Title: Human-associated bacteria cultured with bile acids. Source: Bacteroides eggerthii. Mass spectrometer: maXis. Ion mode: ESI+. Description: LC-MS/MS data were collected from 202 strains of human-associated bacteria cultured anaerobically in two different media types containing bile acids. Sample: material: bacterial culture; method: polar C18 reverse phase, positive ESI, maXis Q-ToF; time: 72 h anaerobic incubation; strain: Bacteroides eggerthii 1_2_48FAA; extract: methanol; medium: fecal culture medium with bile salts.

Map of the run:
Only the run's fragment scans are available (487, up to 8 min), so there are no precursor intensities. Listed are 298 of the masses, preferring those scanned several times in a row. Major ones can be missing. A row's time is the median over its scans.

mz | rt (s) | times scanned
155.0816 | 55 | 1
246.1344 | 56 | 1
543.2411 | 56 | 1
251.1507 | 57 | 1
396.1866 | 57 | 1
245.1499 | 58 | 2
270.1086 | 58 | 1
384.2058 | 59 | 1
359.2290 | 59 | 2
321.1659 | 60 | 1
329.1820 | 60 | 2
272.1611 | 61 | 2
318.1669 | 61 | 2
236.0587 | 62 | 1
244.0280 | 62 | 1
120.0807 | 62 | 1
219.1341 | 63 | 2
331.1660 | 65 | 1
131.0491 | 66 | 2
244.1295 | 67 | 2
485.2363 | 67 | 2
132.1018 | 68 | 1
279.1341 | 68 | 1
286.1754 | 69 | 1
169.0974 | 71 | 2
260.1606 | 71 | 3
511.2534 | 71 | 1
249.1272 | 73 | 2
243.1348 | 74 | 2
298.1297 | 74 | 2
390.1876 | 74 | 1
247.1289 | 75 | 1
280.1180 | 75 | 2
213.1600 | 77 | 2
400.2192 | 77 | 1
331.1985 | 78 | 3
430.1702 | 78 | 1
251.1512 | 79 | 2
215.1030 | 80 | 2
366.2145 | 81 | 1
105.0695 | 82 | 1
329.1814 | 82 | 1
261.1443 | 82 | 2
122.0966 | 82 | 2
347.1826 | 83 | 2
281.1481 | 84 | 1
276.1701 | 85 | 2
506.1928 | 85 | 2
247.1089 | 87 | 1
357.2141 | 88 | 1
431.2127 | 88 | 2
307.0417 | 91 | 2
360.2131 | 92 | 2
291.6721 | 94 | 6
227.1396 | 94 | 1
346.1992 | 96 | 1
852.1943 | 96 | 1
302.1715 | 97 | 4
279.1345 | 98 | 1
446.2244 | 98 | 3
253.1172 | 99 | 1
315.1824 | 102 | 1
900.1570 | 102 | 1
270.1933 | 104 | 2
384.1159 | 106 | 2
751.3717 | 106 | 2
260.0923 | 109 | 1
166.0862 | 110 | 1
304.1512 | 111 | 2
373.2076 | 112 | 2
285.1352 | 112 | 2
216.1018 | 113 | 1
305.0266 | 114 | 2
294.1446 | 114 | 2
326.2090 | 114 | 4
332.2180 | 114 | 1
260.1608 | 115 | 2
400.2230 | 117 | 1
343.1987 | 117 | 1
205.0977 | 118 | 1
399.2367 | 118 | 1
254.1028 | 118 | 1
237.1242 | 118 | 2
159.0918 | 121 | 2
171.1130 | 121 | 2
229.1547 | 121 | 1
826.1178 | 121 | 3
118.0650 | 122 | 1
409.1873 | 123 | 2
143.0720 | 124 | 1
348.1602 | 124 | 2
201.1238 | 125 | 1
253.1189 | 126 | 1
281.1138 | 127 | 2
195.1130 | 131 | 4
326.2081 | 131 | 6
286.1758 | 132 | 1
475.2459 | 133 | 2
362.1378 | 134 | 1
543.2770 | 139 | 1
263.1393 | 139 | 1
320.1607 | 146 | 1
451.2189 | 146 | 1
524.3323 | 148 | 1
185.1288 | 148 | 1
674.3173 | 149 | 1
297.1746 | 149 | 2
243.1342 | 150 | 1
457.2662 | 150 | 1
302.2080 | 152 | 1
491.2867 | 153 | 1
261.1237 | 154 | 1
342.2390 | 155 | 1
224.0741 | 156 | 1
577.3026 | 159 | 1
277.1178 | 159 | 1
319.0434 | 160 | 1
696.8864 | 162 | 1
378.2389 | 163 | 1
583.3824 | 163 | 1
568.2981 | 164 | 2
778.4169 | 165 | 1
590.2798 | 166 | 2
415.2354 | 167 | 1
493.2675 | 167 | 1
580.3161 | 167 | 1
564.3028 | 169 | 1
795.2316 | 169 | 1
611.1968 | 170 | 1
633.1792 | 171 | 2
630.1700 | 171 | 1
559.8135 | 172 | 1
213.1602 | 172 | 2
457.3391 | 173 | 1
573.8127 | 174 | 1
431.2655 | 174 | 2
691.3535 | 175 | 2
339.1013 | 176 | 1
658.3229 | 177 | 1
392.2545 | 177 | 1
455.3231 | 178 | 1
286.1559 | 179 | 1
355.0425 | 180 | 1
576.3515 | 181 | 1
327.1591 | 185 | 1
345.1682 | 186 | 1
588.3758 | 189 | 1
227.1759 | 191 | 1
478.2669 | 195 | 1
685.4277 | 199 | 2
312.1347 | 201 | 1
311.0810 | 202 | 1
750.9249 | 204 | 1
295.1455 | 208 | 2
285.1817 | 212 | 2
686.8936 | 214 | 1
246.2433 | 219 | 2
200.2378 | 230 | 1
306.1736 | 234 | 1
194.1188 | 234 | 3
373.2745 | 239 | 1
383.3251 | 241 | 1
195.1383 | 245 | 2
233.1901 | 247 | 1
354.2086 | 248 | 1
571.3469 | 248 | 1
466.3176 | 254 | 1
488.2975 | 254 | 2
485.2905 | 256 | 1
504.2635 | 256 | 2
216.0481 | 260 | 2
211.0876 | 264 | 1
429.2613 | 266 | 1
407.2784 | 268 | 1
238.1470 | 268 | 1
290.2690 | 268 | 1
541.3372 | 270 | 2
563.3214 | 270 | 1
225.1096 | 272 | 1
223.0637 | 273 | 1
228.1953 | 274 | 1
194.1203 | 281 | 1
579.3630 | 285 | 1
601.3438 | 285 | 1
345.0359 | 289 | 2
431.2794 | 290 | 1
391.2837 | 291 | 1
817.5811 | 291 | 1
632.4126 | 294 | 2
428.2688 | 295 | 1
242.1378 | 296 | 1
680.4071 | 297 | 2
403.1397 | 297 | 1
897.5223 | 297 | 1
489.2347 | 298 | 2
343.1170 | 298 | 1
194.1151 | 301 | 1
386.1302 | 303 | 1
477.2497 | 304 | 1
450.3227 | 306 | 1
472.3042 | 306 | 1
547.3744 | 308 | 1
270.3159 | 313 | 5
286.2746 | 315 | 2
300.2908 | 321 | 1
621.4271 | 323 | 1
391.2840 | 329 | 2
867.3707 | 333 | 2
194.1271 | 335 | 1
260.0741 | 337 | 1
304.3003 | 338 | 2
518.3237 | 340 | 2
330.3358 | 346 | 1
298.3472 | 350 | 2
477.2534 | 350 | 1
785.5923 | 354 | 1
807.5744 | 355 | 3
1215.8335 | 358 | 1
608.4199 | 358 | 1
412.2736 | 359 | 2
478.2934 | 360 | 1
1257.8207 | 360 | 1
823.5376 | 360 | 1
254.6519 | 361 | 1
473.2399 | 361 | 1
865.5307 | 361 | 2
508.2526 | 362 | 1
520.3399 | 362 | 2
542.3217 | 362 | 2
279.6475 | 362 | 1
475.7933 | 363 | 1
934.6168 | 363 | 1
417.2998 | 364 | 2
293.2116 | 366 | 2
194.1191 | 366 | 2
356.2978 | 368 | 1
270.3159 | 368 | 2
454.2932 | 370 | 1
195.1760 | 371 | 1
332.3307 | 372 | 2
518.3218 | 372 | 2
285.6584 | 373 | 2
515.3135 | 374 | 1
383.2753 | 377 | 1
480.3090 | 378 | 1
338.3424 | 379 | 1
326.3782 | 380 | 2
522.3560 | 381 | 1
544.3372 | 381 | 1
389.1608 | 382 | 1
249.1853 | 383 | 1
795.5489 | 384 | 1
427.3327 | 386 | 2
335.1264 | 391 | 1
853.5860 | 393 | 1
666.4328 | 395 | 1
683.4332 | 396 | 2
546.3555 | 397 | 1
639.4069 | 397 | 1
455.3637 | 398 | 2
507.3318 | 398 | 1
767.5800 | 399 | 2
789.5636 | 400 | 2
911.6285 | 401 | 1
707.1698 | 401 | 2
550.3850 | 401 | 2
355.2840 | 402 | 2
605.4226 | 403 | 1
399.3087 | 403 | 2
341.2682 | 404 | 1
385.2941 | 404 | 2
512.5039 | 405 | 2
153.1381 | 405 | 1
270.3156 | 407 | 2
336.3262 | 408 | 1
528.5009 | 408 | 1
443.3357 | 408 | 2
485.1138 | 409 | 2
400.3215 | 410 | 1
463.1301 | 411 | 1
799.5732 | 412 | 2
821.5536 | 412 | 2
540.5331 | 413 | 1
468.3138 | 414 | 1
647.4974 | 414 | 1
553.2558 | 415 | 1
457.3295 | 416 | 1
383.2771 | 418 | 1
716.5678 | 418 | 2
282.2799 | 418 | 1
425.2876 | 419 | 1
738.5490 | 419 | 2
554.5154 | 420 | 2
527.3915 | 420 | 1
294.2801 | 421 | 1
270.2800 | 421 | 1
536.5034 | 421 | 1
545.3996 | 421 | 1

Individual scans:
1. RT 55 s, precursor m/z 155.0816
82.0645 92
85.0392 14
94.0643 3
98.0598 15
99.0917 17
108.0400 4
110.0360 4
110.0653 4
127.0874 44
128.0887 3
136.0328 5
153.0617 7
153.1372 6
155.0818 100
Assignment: [M+H]+ of C7H10N2O2; probably Cyclo-prolylglycine, O=C1NCC(=O)N2CCCC12 or a near isomer.
Annotated peaks: m/z 82.0645 C5H8N+ (loss of C2H3NO2); m/z 85.0392 C3H5N2O+ (loss of C4H6O); m/z 98.0598 C5H8NO+ (loss of C2H3NO); m/z 99.0917 C5H11N2+ (loss of C2O2); m/z 127.0874 C6H11N2O+ (loss of CO); m/z 155.0818 C7H11N2O2+ precursor

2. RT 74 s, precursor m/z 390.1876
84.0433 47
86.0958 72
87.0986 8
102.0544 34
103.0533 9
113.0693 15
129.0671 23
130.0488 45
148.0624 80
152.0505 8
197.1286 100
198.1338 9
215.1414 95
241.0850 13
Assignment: Tentatively Glu-Leu-Glu, CC(C)CC(NC(=O)C(N)CCC(=O)O)C(=O)NC(CCC(=O)O)C(=O)O or a related isomer (C16H27N3O8, [M+H]+).
Annotated peaks: m/z 84.0433 C4H6NO+; m/z 86.0958 C5H12N+; m/z 102.0544 C4H8NO2+; m/z 103.0533 C8H7+; m/z 130.0488 C5H8NO3+; m/z 148.0624 C8H8N2O+•; m/z 197.1286 C10H17N2O2+; m/z 215.1414 C13H17N3+•; m/z 241.0850 C15H13O3+

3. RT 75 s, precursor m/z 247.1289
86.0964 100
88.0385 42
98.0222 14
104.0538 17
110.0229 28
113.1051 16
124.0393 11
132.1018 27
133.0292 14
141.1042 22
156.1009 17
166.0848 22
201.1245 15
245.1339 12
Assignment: Tentatively aspartylleucine, CC(C)CC(NC(=O)C(N)CC(=O)O)C(=O)O or a related isomer (C10H18N2O5, [M+H]+).
Annotated peaks: m/z 86.0964 C5H12N+; m/z 88.0385 C3H6NO2+; m/z 110.0229 C5H4NO2+; m/z 124.0393 C6H6NO2+; m/z 132.1018 C6H14NO2+; m/z 133.0292 C8H5O2+; m/z 156.1009 C8H14NO2+ (loss of C2H5NO3); m/z 201.1245 C9H17N2O3+ (loss of CH2O2)

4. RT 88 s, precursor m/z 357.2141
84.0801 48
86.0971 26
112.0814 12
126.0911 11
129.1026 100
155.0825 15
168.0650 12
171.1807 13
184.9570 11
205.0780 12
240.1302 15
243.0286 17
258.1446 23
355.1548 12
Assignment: Tentatively Ile-Pro-Gln, CCC(C)C(N)C(=O)N1CCCC1C(=O)NC(CCC(N)=O)C(=O)O or a related isomer (C16H28N4O5, [M+H]+). A better scan would help confirm this.
Chance of each structure for C16H28N4O5 [M+H]+: Ile-Pro-Gln, CCC(C)C(N)C(=O)N1CCCC1C(=O)NC(CCC(N)=O)C(=O)O: 0.35; Leu-Pro-Gln, CC(C)CC(N)C(=O)N1CCCC1C(=O)NC(CCC(N)=O)C(=O)O: 0.18; not listed: 0.47
Annotated peaks: m/z 84.0801 C5H10N+; m/z 86.0971 C5H12N+; m/z 126.0911 C7H12NO+; m/z 129.1026 C6H13N2O+; m/z 168.0650 C8H10NO3+; m/z 258.1446 C11H20N3O4+ (loss of C5H9NO)

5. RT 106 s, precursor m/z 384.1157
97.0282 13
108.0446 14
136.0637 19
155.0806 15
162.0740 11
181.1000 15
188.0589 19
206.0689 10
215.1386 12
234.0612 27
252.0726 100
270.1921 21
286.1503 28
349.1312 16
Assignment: Likely S-N6-succinyladenosine, O=C(O)CC(Nc1ncnc2c1ncn2C1OC(CO)C(O)C1O)C(=O)O (C14H17N5O8, [M+H]+).
Chance of each structure for C14H17N5O8 [M+H]+: S-N6-succinyladenosine, O=C(O)CC(Nc1ncnc2c1ncn2C1OC(CO)C(O)C1O)C(=O)O: 0.87; not listed: 0.13
Annotated peaks: m/z 97.0282 C5H5O2+; m/z 108.0446 C6H6NO+; m/z 136.0637 C7H8N2O+•; m/z 155.0806 C7H11N2O2+; m/z 188.0589 C10H8N2O2+•; m/z 206.0689 C10H10N2O3+•; m/z 252.0726 C9H10N5O4+ (piece *n1cnc2c(NC(CC(=O)O)C(=O)O)ncnc21)

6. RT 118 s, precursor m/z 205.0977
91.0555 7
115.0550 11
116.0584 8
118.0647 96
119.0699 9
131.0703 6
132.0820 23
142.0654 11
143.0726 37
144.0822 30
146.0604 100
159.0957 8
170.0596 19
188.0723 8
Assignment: C11H12N2O2, [M+H]+: Tryptophan or an isomer (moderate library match). NC(Cc1c[nH]c2ccccc12)C(=O)O.
Annotated peaks: m/z 115.0550 C9H7+ (loss of C2H6N2O2); m/z 118.0647 C8H8N+ (loss of C3H5NO2); m/z 142.0654 C10H8N+ (loss of CH5NO2); m/z 143.0726 C10H9N+•; m/z 146.0604 C9H8NO+ (loss of C2H5NO); m/z 170.0596 C11H8NO+ (loss of H2O + NH3)

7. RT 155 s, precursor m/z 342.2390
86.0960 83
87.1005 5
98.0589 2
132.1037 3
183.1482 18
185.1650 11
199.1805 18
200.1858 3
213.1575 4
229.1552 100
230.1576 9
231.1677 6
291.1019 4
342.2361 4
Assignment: Tentatively diprotin A, CCC(C)C(N)C(=O)N1CCCC1C(=O)NC(C(=O)O)C(C)CC or a related isomer (C17H31N3O4, [M+H]+).
Chance of each structure for C17H31N3O4 [M+H]+: diprotin A, CCC(C)C(N)C(=O)N1CCCC1C(=O)NC(C(=O)O)C(C)CC: 0.15; not listed: 0.85
Annotated peaks: m/z 86.0960 C5H12N+; m/z 183.1482 C10H19N2O+; m/z 185.1650 C10H21N2O+; m/z 199.1805 C11H23N2O+; m/z 229.1552 C11H21N2O3+; m/z 342.2361 C17H32N3O4+ precursor

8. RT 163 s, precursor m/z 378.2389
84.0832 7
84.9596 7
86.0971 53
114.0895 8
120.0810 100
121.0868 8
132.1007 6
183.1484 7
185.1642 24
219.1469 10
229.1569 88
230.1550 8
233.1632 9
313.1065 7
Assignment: Tentatively Phe-Leu-Val, CC(C)CC(NC(=O)C(N)Cc1ccccc1)C(=O)NC(C(=O)O)C(C)C or a related isomer (C20H31N3O4, [M+H]+).
Annotated peaks: m/z 86.0971 C5H12N+; m/z 120.0810 C8H10N+; m/z 132.1007 C6H14NO2+; m/z 183.1484 C10H19N2O+; m/z 185.1642 C10H21N2O+; m/z 229.1569 C14H19N3+•; m/z 230.1550 C15H20NO+; m/z 233.1632 C14H21N2O+

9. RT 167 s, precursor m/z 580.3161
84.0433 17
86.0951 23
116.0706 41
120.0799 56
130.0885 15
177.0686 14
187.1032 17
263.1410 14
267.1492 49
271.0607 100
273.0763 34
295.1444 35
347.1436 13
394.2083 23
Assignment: [M+Na]+ of C34H43N3O4; best candidate, uncertain: Cc1cc(CCCC(CC(=O)NO)C(=O)NC(C(=O)NC(C)c2ccccc2)C(C)(C)C)ccc1-c1ccccc1. Another ion of the same compound would help confirm this.
Annotated peaks: m/z 84.0433 C4H6NO+; m/z 116.0706 C5H10NO2+; m/z 120.0799 C8H10N+; m/z 177.0686 C14H9+; m/z 263.1410 C17H20NaO+; m/z 267.1492 C17H19N2O+; m/z 271.0607 C16H10NNaO2+•; m/z 273.0763 C16H12NNaO2+•; m/z 394.2083 C21H29N3NaO3+

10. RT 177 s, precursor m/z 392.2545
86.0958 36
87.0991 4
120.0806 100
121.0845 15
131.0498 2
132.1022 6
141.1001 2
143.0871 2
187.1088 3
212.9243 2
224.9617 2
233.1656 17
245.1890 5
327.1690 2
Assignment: Tentatively Phe-Ile-Leu, CCC(C)C(NC(=O)C(N)Cc1ccccc1)C(=O)NC(CC(C)C)C(=O)O or a related isomer (C21H33N3O4, [M+H]+).
Annotated peaks: m/z 86.0958 C5H12N+; m/z 120.0806 C8H10N+; m/z 132.1022 C6H14NO2+; m/z 233.1656 C14H21N2O+; m/z 245.1890 C17H25O+

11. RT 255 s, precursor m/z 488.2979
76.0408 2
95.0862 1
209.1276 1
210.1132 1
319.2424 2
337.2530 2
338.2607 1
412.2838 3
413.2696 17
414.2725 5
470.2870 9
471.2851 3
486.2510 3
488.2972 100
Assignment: glycocholic acid, CC(CCC(=O)NCC(=O)O)C1CCC2C3C(O)CC4CC(O)CCC4(C)C3CC(O)C12C or a close isomer (C26H43NO6, [M+Na]+).
Chance of each structure for C26H43NO6 [M+Na]+: glycocholic acid, CC(CCC(=O)NCC(=O)O)C1CCC2C3C(O)CC4CC(O)CCC4(C)C3CC(O)C12C: 0.20; CC(CCC(=O)NCC(=O)O)C1CCC2C3CC(O)C4CC(O)CCC4(C)C3CC(O)C12C: 0.08; CC(CCC(=O)NCC(=O)O)C1CCC2C3(O)CCC4CC(O)CCC4(C)C3CC(O)C12C: 0.08; glycohyocholic acid, CC(CCC(=O)NCC(=O)O)C1CCC2C3C(O)C(O)C4CC(O)CCC4(C)C3CCC12C: 0.05; not listed: 0.59
Annotated peaks: m/z 95.0862 C7H11+; m/z 210.1132 C11H16NO3+; m/z 319.2424 C24H31+; m/z 337.2530 C24H33O+; m/z 413.2696 C26H37O4+; m/z 470.2870 C26H41NNaO5+ (loss of H2O); m/z 488.2972 C26H43NNaO6+ precursor

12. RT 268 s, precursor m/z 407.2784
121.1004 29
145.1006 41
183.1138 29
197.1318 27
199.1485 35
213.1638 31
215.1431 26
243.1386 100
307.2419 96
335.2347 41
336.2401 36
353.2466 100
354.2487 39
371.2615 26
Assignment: Likely 3-alpha-7-beta-12-keto, CC(CCC(=O)O)C1CCC2C3C(O)CC4CC(O)CCC4(C)C3CC(=O)C12C (C24H38O5, [M+H]+).

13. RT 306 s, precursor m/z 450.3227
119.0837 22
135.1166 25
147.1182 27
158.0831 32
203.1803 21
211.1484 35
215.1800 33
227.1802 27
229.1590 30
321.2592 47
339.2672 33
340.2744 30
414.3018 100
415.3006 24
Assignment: Tentative: glycodeoxycholic acid (C26H43NO5, [M+H]+), CC(CCC(=O)NCC(=O)O)C1CCC2C3CCC4CC(O)CCC4(C)C3CC(O)C12C, or a close isomer.
Annotated peaks: m/z 135.1166 C10H15+; m/z 203.1803 C15H23+; m/z 211.1484 C16H19+; m/z 215.1800 C16H23+; m/z 227.1802 C17H23+; m/z 229.1590 C16H21O+; m/z 321.2592 C24H33+; m/z 339.2672 C24H35O+; m/z 340.2744 C24H36O+•; m/z 414.3018 C26H40NO3+ (loss of 2 H2O)

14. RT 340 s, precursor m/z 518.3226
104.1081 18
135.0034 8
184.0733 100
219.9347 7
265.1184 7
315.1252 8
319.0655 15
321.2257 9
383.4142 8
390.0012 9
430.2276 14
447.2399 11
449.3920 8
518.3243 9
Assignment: Lipid: LPC 18:3 (C26H48NO7P, [M+H]+).
Annotated peaks: m/z 184.0733 C5H15NO4P+; m/z 265.1184 C11H22O5P+; m/z 447.2399 C21H38NO7P+•; m/z 518.3243 C26H49NO7P+ precursor

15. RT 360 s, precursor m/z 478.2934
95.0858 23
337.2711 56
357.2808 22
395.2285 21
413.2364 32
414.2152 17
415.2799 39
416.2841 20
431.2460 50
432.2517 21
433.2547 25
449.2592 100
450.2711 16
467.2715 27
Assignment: Fragments are those of a lysophosphatidylethanolamine. Mass fits LPE 18:2, C23H44NO7P, as [M+H]+.
Annotated peaks: m/z 95.0858 C7H11+; m/z 414.2152 C21H35O6P+•

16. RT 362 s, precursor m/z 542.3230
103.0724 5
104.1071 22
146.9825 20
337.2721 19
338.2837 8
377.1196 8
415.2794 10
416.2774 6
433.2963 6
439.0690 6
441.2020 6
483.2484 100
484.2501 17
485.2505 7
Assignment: Likely the lipid LPC 18:2 (C26H50NO7P, [M+Na]+). Another ion of the same compound would help confirm this.
Annotated peaks: m/z 104.1071 C5H14NO+; m/z 146.9825 C2H5NaO4P+; m/z 441.2020 C20H35NaO7P+; m/z 483.2484 C23H41NaO7P+ (loss of C3H9N)

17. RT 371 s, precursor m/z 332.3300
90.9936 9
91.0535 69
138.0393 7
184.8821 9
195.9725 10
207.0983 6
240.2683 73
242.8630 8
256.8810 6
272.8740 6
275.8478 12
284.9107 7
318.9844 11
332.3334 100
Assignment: Benzyl-dimethyl-tetradecylammonium, CCCCCCCCCCCCCC[N+](C)(C)Cc1ccccc1 or a close isomer (C23H42N, [M]+). Class: Benzene and substituted derivatives.
Chance of each structure: Benzyl-dimethyl-tetradecylammonium, CCCCCCCCCCCCCC[N+](C)(C)Cc1ccccc1 as [M]+: 0.33; N-benzylhexadecan-1-amine, CCCCCCCCCCCCCCCCNCc1ccccc1 as [M+H]+: 0.04; Piptamine(antibiotic), CCCCCCCCCCCCCCCN(C)Cc1ccccc1 as [M+H]+: 0.03; not listed: 0.60
Annotated peaks: m/z 91.0535 C7H7+; m/z 240.2683 C16H34N+ (loss of C7H8); m/z 332.3334 C23H42N+ precursor

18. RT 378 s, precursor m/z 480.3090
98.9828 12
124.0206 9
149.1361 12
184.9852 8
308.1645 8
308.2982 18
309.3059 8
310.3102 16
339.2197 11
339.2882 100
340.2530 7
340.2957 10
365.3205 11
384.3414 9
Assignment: lysophosphatidylethanolamine; LPE 18:1; C23H46NO7P; [M+H]+.
Annotated peaks: m/z 184.9852 C3H6O7P+; m/z 310.3102 C20H40NO+; m/z 339.2882 C21H39O3+

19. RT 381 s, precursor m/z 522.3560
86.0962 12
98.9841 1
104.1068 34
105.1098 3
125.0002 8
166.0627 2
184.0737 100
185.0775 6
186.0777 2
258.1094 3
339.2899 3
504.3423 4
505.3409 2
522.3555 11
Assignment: Lipid: LPC 18:1 (C26H52NO7P, [M+H]+).
Annotated peaks: m/z 86.0962 C5H12N+; m/z 104.1068 C5H14NO+; m/z 125.0002 C2H6O4P+; m/z 184.0737 C5H15NO4P+; m/z 522.3555 C26H53NO7P+ precursor

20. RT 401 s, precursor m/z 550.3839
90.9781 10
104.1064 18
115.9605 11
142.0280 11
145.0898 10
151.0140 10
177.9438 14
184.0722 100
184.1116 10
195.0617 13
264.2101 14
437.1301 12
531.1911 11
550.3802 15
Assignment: Lipid: LPC 20:1 (C28H56NO7P, [M+H]+).
Annotated peaks: m/z 104.1064 C5H14NO+; m/z 184.0722 C5H15NO4P+; m/z 184.1116 C13H14N+; m/z 550.3802 C28H57NO7P+ precursor

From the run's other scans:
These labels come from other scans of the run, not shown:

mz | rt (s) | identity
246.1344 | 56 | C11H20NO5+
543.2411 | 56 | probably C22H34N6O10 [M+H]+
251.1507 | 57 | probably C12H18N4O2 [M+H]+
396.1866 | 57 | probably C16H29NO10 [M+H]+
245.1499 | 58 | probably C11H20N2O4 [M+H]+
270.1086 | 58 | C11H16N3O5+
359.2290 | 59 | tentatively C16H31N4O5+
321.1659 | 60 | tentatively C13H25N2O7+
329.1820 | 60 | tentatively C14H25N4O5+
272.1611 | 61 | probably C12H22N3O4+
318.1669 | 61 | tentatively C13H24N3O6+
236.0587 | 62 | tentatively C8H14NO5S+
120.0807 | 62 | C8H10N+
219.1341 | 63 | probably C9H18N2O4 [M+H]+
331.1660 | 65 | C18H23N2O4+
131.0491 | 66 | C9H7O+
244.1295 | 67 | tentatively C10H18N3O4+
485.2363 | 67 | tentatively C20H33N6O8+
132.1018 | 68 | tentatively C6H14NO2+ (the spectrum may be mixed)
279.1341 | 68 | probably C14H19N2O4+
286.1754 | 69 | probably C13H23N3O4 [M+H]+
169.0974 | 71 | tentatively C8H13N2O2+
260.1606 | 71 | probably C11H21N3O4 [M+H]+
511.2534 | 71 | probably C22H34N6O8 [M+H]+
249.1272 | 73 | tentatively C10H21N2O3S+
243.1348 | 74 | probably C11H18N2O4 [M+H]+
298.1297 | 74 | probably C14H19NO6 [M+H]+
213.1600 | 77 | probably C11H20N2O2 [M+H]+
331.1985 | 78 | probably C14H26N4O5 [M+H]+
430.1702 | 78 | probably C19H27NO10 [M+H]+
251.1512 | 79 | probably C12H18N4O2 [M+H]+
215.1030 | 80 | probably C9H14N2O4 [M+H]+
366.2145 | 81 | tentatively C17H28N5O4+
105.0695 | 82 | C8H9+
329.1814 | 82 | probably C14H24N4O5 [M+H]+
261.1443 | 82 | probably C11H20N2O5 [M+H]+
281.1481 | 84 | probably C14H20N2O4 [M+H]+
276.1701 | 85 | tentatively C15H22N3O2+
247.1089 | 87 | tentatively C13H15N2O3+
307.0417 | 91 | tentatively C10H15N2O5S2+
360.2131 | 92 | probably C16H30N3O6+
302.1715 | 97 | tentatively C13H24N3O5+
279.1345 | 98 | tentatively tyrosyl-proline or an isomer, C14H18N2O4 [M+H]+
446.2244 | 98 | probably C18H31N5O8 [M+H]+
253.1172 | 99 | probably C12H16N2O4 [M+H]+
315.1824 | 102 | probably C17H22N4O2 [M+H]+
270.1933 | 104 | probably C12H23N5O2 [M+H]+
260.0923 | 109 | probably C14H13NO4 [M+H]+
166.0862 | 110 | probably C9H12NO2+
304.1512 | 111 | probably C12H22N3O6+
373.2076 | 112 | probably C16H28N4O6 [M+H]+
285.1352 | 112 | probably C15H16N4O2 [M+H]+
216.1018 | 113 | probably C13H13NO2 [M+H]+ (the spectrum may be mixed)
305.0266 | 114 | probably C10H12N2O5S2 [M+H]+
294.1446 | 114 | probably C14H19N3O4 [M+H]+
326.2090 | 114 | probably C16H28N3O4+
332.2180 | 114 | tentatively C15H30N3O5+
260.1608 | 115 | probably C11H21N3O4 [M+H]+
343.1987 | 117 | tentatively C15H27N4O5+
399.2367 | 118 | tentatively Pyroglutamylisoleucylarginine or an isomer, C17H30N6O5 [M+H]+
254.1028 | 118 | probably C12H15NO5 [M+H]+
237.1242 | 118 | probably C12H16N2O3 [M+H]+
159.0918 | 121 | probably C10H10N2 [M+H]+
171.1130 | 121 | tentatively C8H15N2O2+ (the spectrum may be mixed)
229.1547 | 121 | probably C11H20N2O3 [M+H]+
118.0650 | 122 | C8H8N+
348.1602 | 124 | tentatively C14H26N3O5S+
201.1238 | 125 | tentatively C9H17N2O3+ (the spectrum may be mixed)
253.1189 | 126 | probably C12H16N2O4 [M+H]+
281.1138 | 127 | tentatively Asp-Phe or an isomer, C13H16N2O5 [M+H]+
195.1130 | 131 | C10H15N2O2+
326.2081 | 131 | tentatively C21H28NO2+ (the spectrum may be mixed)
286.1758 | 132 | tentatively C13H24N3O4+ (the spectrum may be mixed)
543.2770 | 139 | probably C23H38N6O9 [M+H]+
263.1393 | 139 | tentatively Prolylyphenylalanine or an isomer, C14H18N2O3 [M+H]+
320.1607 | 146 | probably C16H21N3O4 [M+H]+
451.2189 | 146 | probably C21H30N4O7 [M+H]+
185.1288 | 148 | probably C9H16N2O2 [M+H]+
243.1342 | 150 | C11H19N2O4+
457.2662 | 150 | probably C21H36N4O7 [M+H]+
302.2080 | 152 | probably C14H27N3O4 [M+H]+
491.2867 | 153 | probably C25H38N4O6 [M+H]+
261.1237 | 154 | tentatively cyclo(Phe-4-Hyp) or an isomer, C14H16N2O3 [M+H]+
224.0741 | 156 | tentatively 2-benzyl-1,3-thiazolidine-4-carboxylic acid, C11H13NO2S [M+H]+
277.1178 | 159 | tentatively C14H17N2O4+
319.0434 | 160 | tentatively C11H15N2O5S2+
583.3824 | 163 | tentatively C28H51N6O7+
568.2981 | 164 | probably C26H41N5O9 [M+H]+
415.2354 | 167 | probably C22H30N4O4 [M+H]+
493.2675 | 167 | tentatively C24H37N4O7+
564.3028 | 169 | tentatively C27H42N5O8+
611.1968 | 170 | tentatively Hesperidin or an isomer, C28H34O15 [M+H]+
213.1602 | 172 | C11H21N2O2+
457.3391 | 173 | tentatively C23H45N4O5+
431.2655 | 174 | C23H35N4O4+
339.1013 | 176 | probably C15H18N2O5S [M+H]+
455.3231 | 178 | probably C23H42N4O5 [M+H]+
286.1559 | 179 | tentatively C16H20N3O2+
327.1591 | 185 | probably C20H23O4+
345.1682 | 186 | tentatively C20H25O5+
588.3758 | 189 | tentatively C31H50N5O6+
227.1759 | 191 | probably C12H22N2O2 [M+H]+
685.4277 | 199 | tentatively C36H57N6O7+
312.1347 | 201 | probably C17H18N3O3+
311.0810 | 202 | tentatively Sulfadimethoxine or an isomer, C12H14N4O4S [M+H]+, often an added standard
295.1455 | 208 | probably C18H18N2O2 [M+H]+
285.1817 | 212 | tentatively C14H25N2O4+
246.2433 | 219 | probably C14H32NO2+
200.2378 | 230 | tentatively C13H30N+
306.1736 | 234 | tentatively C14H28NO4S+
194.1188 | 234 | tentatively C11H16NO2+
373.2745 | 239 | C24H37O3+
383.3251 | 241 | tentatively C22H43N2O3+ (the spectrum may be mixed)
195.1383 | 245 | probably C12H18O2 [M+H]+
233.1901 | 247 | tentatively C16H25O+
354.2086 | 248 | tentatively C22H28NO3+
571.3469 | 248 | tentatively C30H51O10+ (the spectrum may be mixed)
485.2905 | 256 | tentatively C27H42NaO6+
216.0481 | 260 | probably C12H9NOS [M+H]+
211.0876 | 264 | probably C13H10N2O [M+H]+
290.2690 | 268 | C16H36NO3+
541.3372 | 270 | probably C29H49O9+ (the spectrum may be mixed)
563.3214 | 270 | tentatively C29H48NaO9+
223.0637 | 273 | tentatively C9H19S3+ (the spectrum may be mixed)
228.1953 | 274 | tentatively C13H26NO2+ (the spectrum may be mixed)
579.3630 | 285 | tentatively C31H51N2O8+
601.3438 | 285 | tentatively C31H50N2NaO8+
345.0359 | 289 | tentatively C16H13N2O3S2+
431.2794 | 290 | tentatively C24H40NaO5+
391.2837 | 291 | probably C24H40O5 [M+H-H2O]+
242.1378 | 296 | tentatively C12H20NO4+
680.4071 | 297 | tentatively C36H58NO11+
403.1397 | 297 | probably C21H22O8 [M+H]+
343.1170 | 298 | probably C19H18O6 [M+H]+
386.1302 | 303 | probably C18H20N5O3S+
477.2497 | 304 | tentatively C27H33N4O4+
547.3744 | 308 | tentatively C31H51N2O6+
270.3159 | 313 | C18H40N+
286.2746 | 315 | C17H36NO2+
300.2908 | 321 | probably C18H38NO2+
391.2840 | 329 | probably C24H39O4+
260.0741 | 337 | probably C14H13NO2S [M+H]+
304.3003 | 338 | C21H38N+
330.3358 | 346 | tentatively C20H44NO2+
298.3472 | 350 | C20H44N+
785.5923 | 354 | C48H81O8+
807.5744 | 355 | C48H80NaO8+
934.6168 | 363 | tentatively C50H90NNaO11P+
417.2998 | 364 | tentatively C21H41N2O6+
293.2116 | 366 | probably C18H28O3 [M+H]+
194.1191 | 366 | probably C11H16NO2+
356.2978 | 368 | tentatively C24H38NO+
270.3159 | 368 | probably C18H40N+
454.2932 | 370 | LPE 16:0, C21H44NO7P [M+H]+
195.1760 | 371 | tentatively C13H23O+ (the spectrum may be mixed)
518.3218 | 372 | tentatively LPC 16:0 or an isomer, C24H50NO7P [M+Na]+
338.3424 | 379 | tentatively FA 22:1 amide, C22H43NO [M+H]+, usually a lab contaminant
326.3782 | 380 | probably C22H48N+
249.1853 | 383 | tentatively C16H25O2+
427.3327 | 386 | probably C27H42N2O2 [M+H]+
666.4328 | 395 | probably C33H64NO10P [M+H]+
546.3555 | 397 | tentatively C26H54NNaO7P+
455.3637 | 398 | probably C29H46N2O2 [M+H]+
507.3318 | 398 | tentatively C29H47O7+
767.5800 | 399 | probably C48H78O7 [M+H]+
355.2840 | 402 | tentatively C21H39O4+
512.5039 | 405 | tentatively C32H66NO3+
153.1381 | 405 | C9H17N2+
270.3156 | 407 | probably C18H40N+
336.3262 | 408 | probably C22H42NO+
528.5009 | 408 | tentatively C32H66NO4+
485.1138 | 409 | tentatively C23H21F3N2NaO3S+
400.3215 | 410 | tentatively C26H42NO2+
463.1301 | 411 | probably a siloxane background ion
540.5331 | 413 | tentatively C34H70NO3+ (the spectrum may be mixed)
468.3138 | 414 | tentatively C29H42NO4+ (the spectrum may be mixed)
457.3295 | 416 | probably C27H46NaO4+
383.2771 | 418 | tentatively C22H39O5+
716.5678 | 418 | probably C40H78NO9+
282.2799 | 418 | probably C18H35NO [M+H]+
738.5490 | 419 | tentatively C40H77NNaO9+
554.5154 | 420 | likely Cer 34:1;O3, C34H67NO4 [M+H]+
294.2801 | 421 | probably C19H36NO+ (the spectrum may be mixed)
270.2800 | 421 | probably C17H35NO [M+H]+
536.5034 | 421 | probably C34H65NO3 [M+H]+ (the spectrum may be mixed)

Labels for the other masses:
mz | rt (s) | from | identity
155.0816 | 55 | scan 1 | likely Cyclo-prolylglycine or an isomer, C7H10N2O2 [M+H]+
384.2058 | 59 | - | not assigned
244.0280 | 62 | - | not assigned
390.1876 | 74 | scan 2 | tentatively Glu-Leu-Glu or an isomer, C16H27N3O8 [M+H]+
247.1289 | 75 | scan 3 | tentatively aspartylleucine or an isomer, C10H18N2O5 [M+H]+
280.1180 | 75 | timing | probably [M+H-H2O]+ of the molecule that gives 298.1297 (C14H19NO6)
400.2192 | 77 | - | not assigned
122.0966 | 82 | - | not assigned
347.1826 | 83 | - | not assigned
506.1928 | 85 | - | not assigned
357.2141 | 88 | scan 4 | tentatively Ile-Pro-Gln or an isomer, C16H28N4O5 [M+H]+
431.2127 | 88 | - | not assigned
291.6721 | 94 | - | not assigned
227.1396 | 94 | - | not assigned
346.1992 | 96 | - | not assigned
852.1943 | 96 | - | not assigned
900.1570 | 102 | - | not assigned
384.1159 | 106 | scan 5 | likely S-N6-succinyladenosine, C14H17N5O8 [M+H]+
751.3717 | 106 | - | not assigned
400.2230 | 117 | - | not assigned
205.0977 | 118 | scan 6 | tentatively Tryptophan or an isomer, C11H12N2O2 [M+H]+
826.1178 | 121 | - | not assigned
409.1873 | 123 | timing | probably [2M+H]+ of the molecule that gives 205.0977 (tentatively Tryptophan or an isomer)
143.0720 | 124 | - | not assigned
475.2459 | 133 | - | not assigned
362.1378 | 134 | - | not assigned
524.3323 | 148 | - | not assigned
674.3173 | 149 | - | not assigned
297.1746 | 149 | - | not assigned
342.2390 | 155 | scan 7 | tentatively diprotin A or an isomer, C17H31N3O4 [M+H]+
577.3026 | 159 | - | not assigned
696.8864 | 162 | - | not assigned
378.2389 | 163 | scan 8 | tentatively Phe-Leu-Val or an isomer, C20H31N3O4 [M+H]+
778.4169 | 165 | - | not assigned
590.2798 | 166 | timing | probably [M+Na]+ of the molecule that gives 568.2981 (C26H41N5O9)
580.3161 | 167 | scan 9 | tentatively Cc1cc(CCCC(CC(=O)NO)C(=O)NC(C(=O)NC(C)c2ccccc2)C(C)(C)C)ccc1-c1ccccc1, C34H43N3O4 [M+Na]+
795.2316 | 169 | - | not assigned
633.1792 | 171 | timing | probably [M+Na]+ of the molecule that gives 611.1968 (tentatively Hesperidin or an isomer)
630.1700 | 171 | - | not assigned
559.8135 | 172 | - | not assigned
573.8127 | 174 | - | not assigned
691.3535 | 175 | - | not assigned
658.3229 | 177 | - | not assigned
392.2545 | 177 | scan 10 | tentatively Phe-Ile-Leu or an isomer, C21H33N3O4 [M+H]+
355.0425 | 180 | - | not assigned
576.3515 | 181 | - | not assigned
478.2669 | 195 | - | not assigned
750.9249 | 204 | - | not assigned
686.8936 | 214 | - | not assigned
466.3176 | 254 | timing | probably [M+H]+ of the molecule that gives 488.2975 (glycocholic acid or an isomer)
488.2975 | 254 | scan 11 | glycocholic acid or an isomer, C26H43NO6 [M+Na]+
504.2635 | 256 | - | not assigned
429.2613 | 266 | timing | probably [M+Na]+ of the molecule that gives 407.2784 (likely 3-alpha-7-beta-12-keto)
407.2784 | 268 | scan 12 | likely 3-alpha-7-beta-12-keto, C24H38O5 [M+H]+
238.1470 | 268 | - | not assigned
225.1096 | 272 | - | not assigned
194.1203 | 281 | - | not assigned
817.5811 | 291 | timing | probably [2M+H]+ of the molecule that gives 391.2837 (C24H40O5)
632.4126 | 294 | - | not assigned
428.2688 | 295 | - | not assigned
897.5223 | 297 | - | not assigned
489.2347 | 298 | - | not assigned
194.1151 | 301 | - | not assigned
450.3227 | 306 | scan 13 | tentatively glycodeoxycholic acid or an isomer, C26H43NO5 [M+H]+
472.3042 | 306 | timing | probably [M+Na]+ of the molecule that gives 450.3227 (tentatively glycodeoxycholic acid or an isomer)
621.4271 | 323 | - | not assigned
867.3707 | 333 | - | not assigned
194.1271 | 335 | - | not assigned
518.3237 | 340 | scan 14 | LPC 18:3, C26H48NO7P [M+H]+
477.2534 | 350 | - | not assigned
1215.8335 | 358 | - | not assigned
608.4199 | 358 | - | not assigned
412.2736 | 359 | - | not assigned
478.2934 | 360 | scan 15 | LPE 18:2, C23H44NO7P [M+H]+
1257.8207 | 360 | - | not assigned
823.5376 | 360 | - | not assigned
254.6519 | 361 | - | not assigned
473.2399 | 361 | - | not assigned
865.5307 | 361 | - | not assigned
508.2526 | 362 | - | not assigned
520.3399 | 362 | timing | probably [M+H]+ of the molecule that gives 542.3217 (likely LPC 18:2)
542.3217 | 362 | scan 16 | likely LPC 18:2, C26H50NO7P [M+Na]+
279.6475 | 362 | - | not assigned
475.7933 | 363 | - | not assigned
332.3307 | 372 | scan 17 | Benzyl-dimethyl-tetradecylammonium or an isomer, C23H42N [M]+, usually a lab contaminant
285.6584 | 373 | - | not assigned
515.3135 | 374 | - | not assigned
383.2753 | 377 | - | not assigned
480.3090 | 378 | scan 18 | LPE 18:1, C23H46NO7P [M+H]+
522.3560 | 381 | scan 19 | LPC 18:1, C26H52NO7P [M+H]+
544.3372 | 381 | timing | probably [M+Na]+ of the molecule that gives 522.3560 (LPC 18:1)
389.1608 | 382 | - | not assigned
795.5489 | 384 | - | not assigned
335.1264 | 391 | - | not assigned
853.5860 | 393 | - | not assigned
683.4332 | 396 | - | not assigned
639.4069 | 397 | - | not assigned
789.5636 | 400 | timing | probably [M+Na]+ of the molecule that gives 767.5800 (C48H78O7)
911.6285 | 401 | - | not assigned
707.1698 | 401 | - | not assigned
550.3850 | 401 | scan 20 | LPC 20:1, C28H56NO7P [M+H]+
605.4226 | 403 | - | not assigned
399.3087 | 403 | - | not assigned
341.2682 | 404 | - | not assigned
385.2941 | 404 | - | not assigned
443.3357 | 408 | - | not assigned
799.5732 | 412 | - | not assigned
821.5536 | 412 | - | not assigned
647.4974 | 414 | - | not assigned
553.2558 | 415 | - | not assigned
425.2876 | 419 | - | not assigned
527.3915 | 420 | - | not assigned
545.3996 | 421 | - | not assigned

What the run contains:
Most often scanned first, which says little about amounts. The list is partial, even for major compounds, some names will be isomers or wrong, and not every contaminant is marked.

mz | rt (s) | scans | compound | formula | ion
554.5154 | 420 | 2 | likely Cer 34:1;O3 | C34H67NO4 | [M+H]+
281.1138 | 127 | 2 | tentatively Asp-Phe or an isomer | C13H16N2O5 | [M+H]+
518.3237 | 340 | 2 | LPC 18:3 | C26H48NO7P | [M+H]+
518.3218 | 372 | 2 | tentatively LPC 16:0 or an isomer | C24H50NO7P | [M+Na]+
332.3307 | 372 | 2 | Benzyl-dimethyl-tetradecylammonium or an isomer, usually a lab contaminant | C23H42N | [M]+
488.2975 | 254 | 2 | glycocholic acid or an isomer | C26H43NO6 | [M+Na]+
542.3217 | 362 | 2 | likely LPC 18:2 | C26H50NO7P | [M+Na]+
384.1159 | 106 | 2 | likely S-N6-succinyladenosine | C14H17N5O8 | [M+H]+
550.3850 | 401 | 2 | LPC 20:1 | C28H56NO7P | [M+H]+
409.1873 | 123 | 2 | tentatively Tryptophan or an isomer | C11H12N2O2 | probably [2M+H]+
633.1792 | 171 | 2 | tentatively Hesperidin or an isomer | C28H34O15 | probably [M+Na]+
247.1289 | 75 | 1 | tentatively aspartylleucine or an isomer | C10H18N2O5 | [M+H]+
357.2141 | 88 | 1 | tentatively Ile-Pro-Gln or an isomer | C16H28N4O5 | [M+H]+
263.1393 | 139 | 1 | tentatively Prolylyphenylalanine or an isomer | C14H18N2O3 | [M+H]+
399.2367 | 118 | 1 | tentatively Pyroglutamylisoleucylarginine or an isomer | C17H30N6O5 | [M+H]+
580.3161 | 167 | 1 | tentatively Cc1cc(CCCC(CC(=O)NO)C(=O)NC(C(=O)NC(C)c2ccccc2)C(C)(C)C)ccc1-c1ccccc1 | C34H43N3O4 | [M+Na]+
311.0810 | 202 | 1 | tentatively Sulfadimethoxine or an isomer, often an added standard | C12H14N4O4S | [M+H]+
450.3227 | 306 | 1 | tentatively glycodeoxycholic acid or an isomer | C26H43NO5 | [M+H]+
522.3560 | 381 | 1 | LPC 18:1 | C26H52NO7P | [M+H]+
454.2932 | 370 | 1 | LPE 16:0 | C21H44NO7P | [M+H]+
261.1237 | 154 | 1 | tentatively cyclo(Phe-4-Hyp) or an isomer | C14H16N2O3 | [M+H]+
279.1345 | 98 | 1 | tentatively tyrosyl-proline or an isomer | C14H18N2O4 | [M+H]+
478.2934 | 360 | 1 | LPE 18:2 | C23H44NO7P | [M+H]+
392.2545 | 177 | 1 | tentatively Phe-Ile-Leu or an isomer | C21H33N3O4 | [M+H]+
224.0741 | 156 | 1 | tentatively 2-benzyl-1,3-thiazolidine-4-carboxylic acid | C11H13NO2S | [M+H]+
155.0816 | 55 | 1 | likely Cyclo-prolylglycine or an isomer | C7H10N2O2 | [M+H]+
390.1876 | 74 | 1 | tentatively Glu-Leu-Glu or an isomer | C16H27N3O8 | [M+H]+
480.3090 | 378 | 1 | LPE 18:1 | C23H46NO7P | [M+H]+
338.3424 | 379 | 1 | tentatively FA 22:1 amide, usually a lab contaminant | C22H43NO | [M+H]+
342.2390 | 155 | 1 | tentatively diprotin A or an isomer | C17H31N3O4 | [M+H]+
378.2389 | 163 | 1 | tentatively Phe-Leu-Val or an isomer | C20H31N3O4 | [M+H]+
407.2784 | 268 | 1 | likely 3-alpha-7-beta-12-keto | C24H38O5 | [M+H]+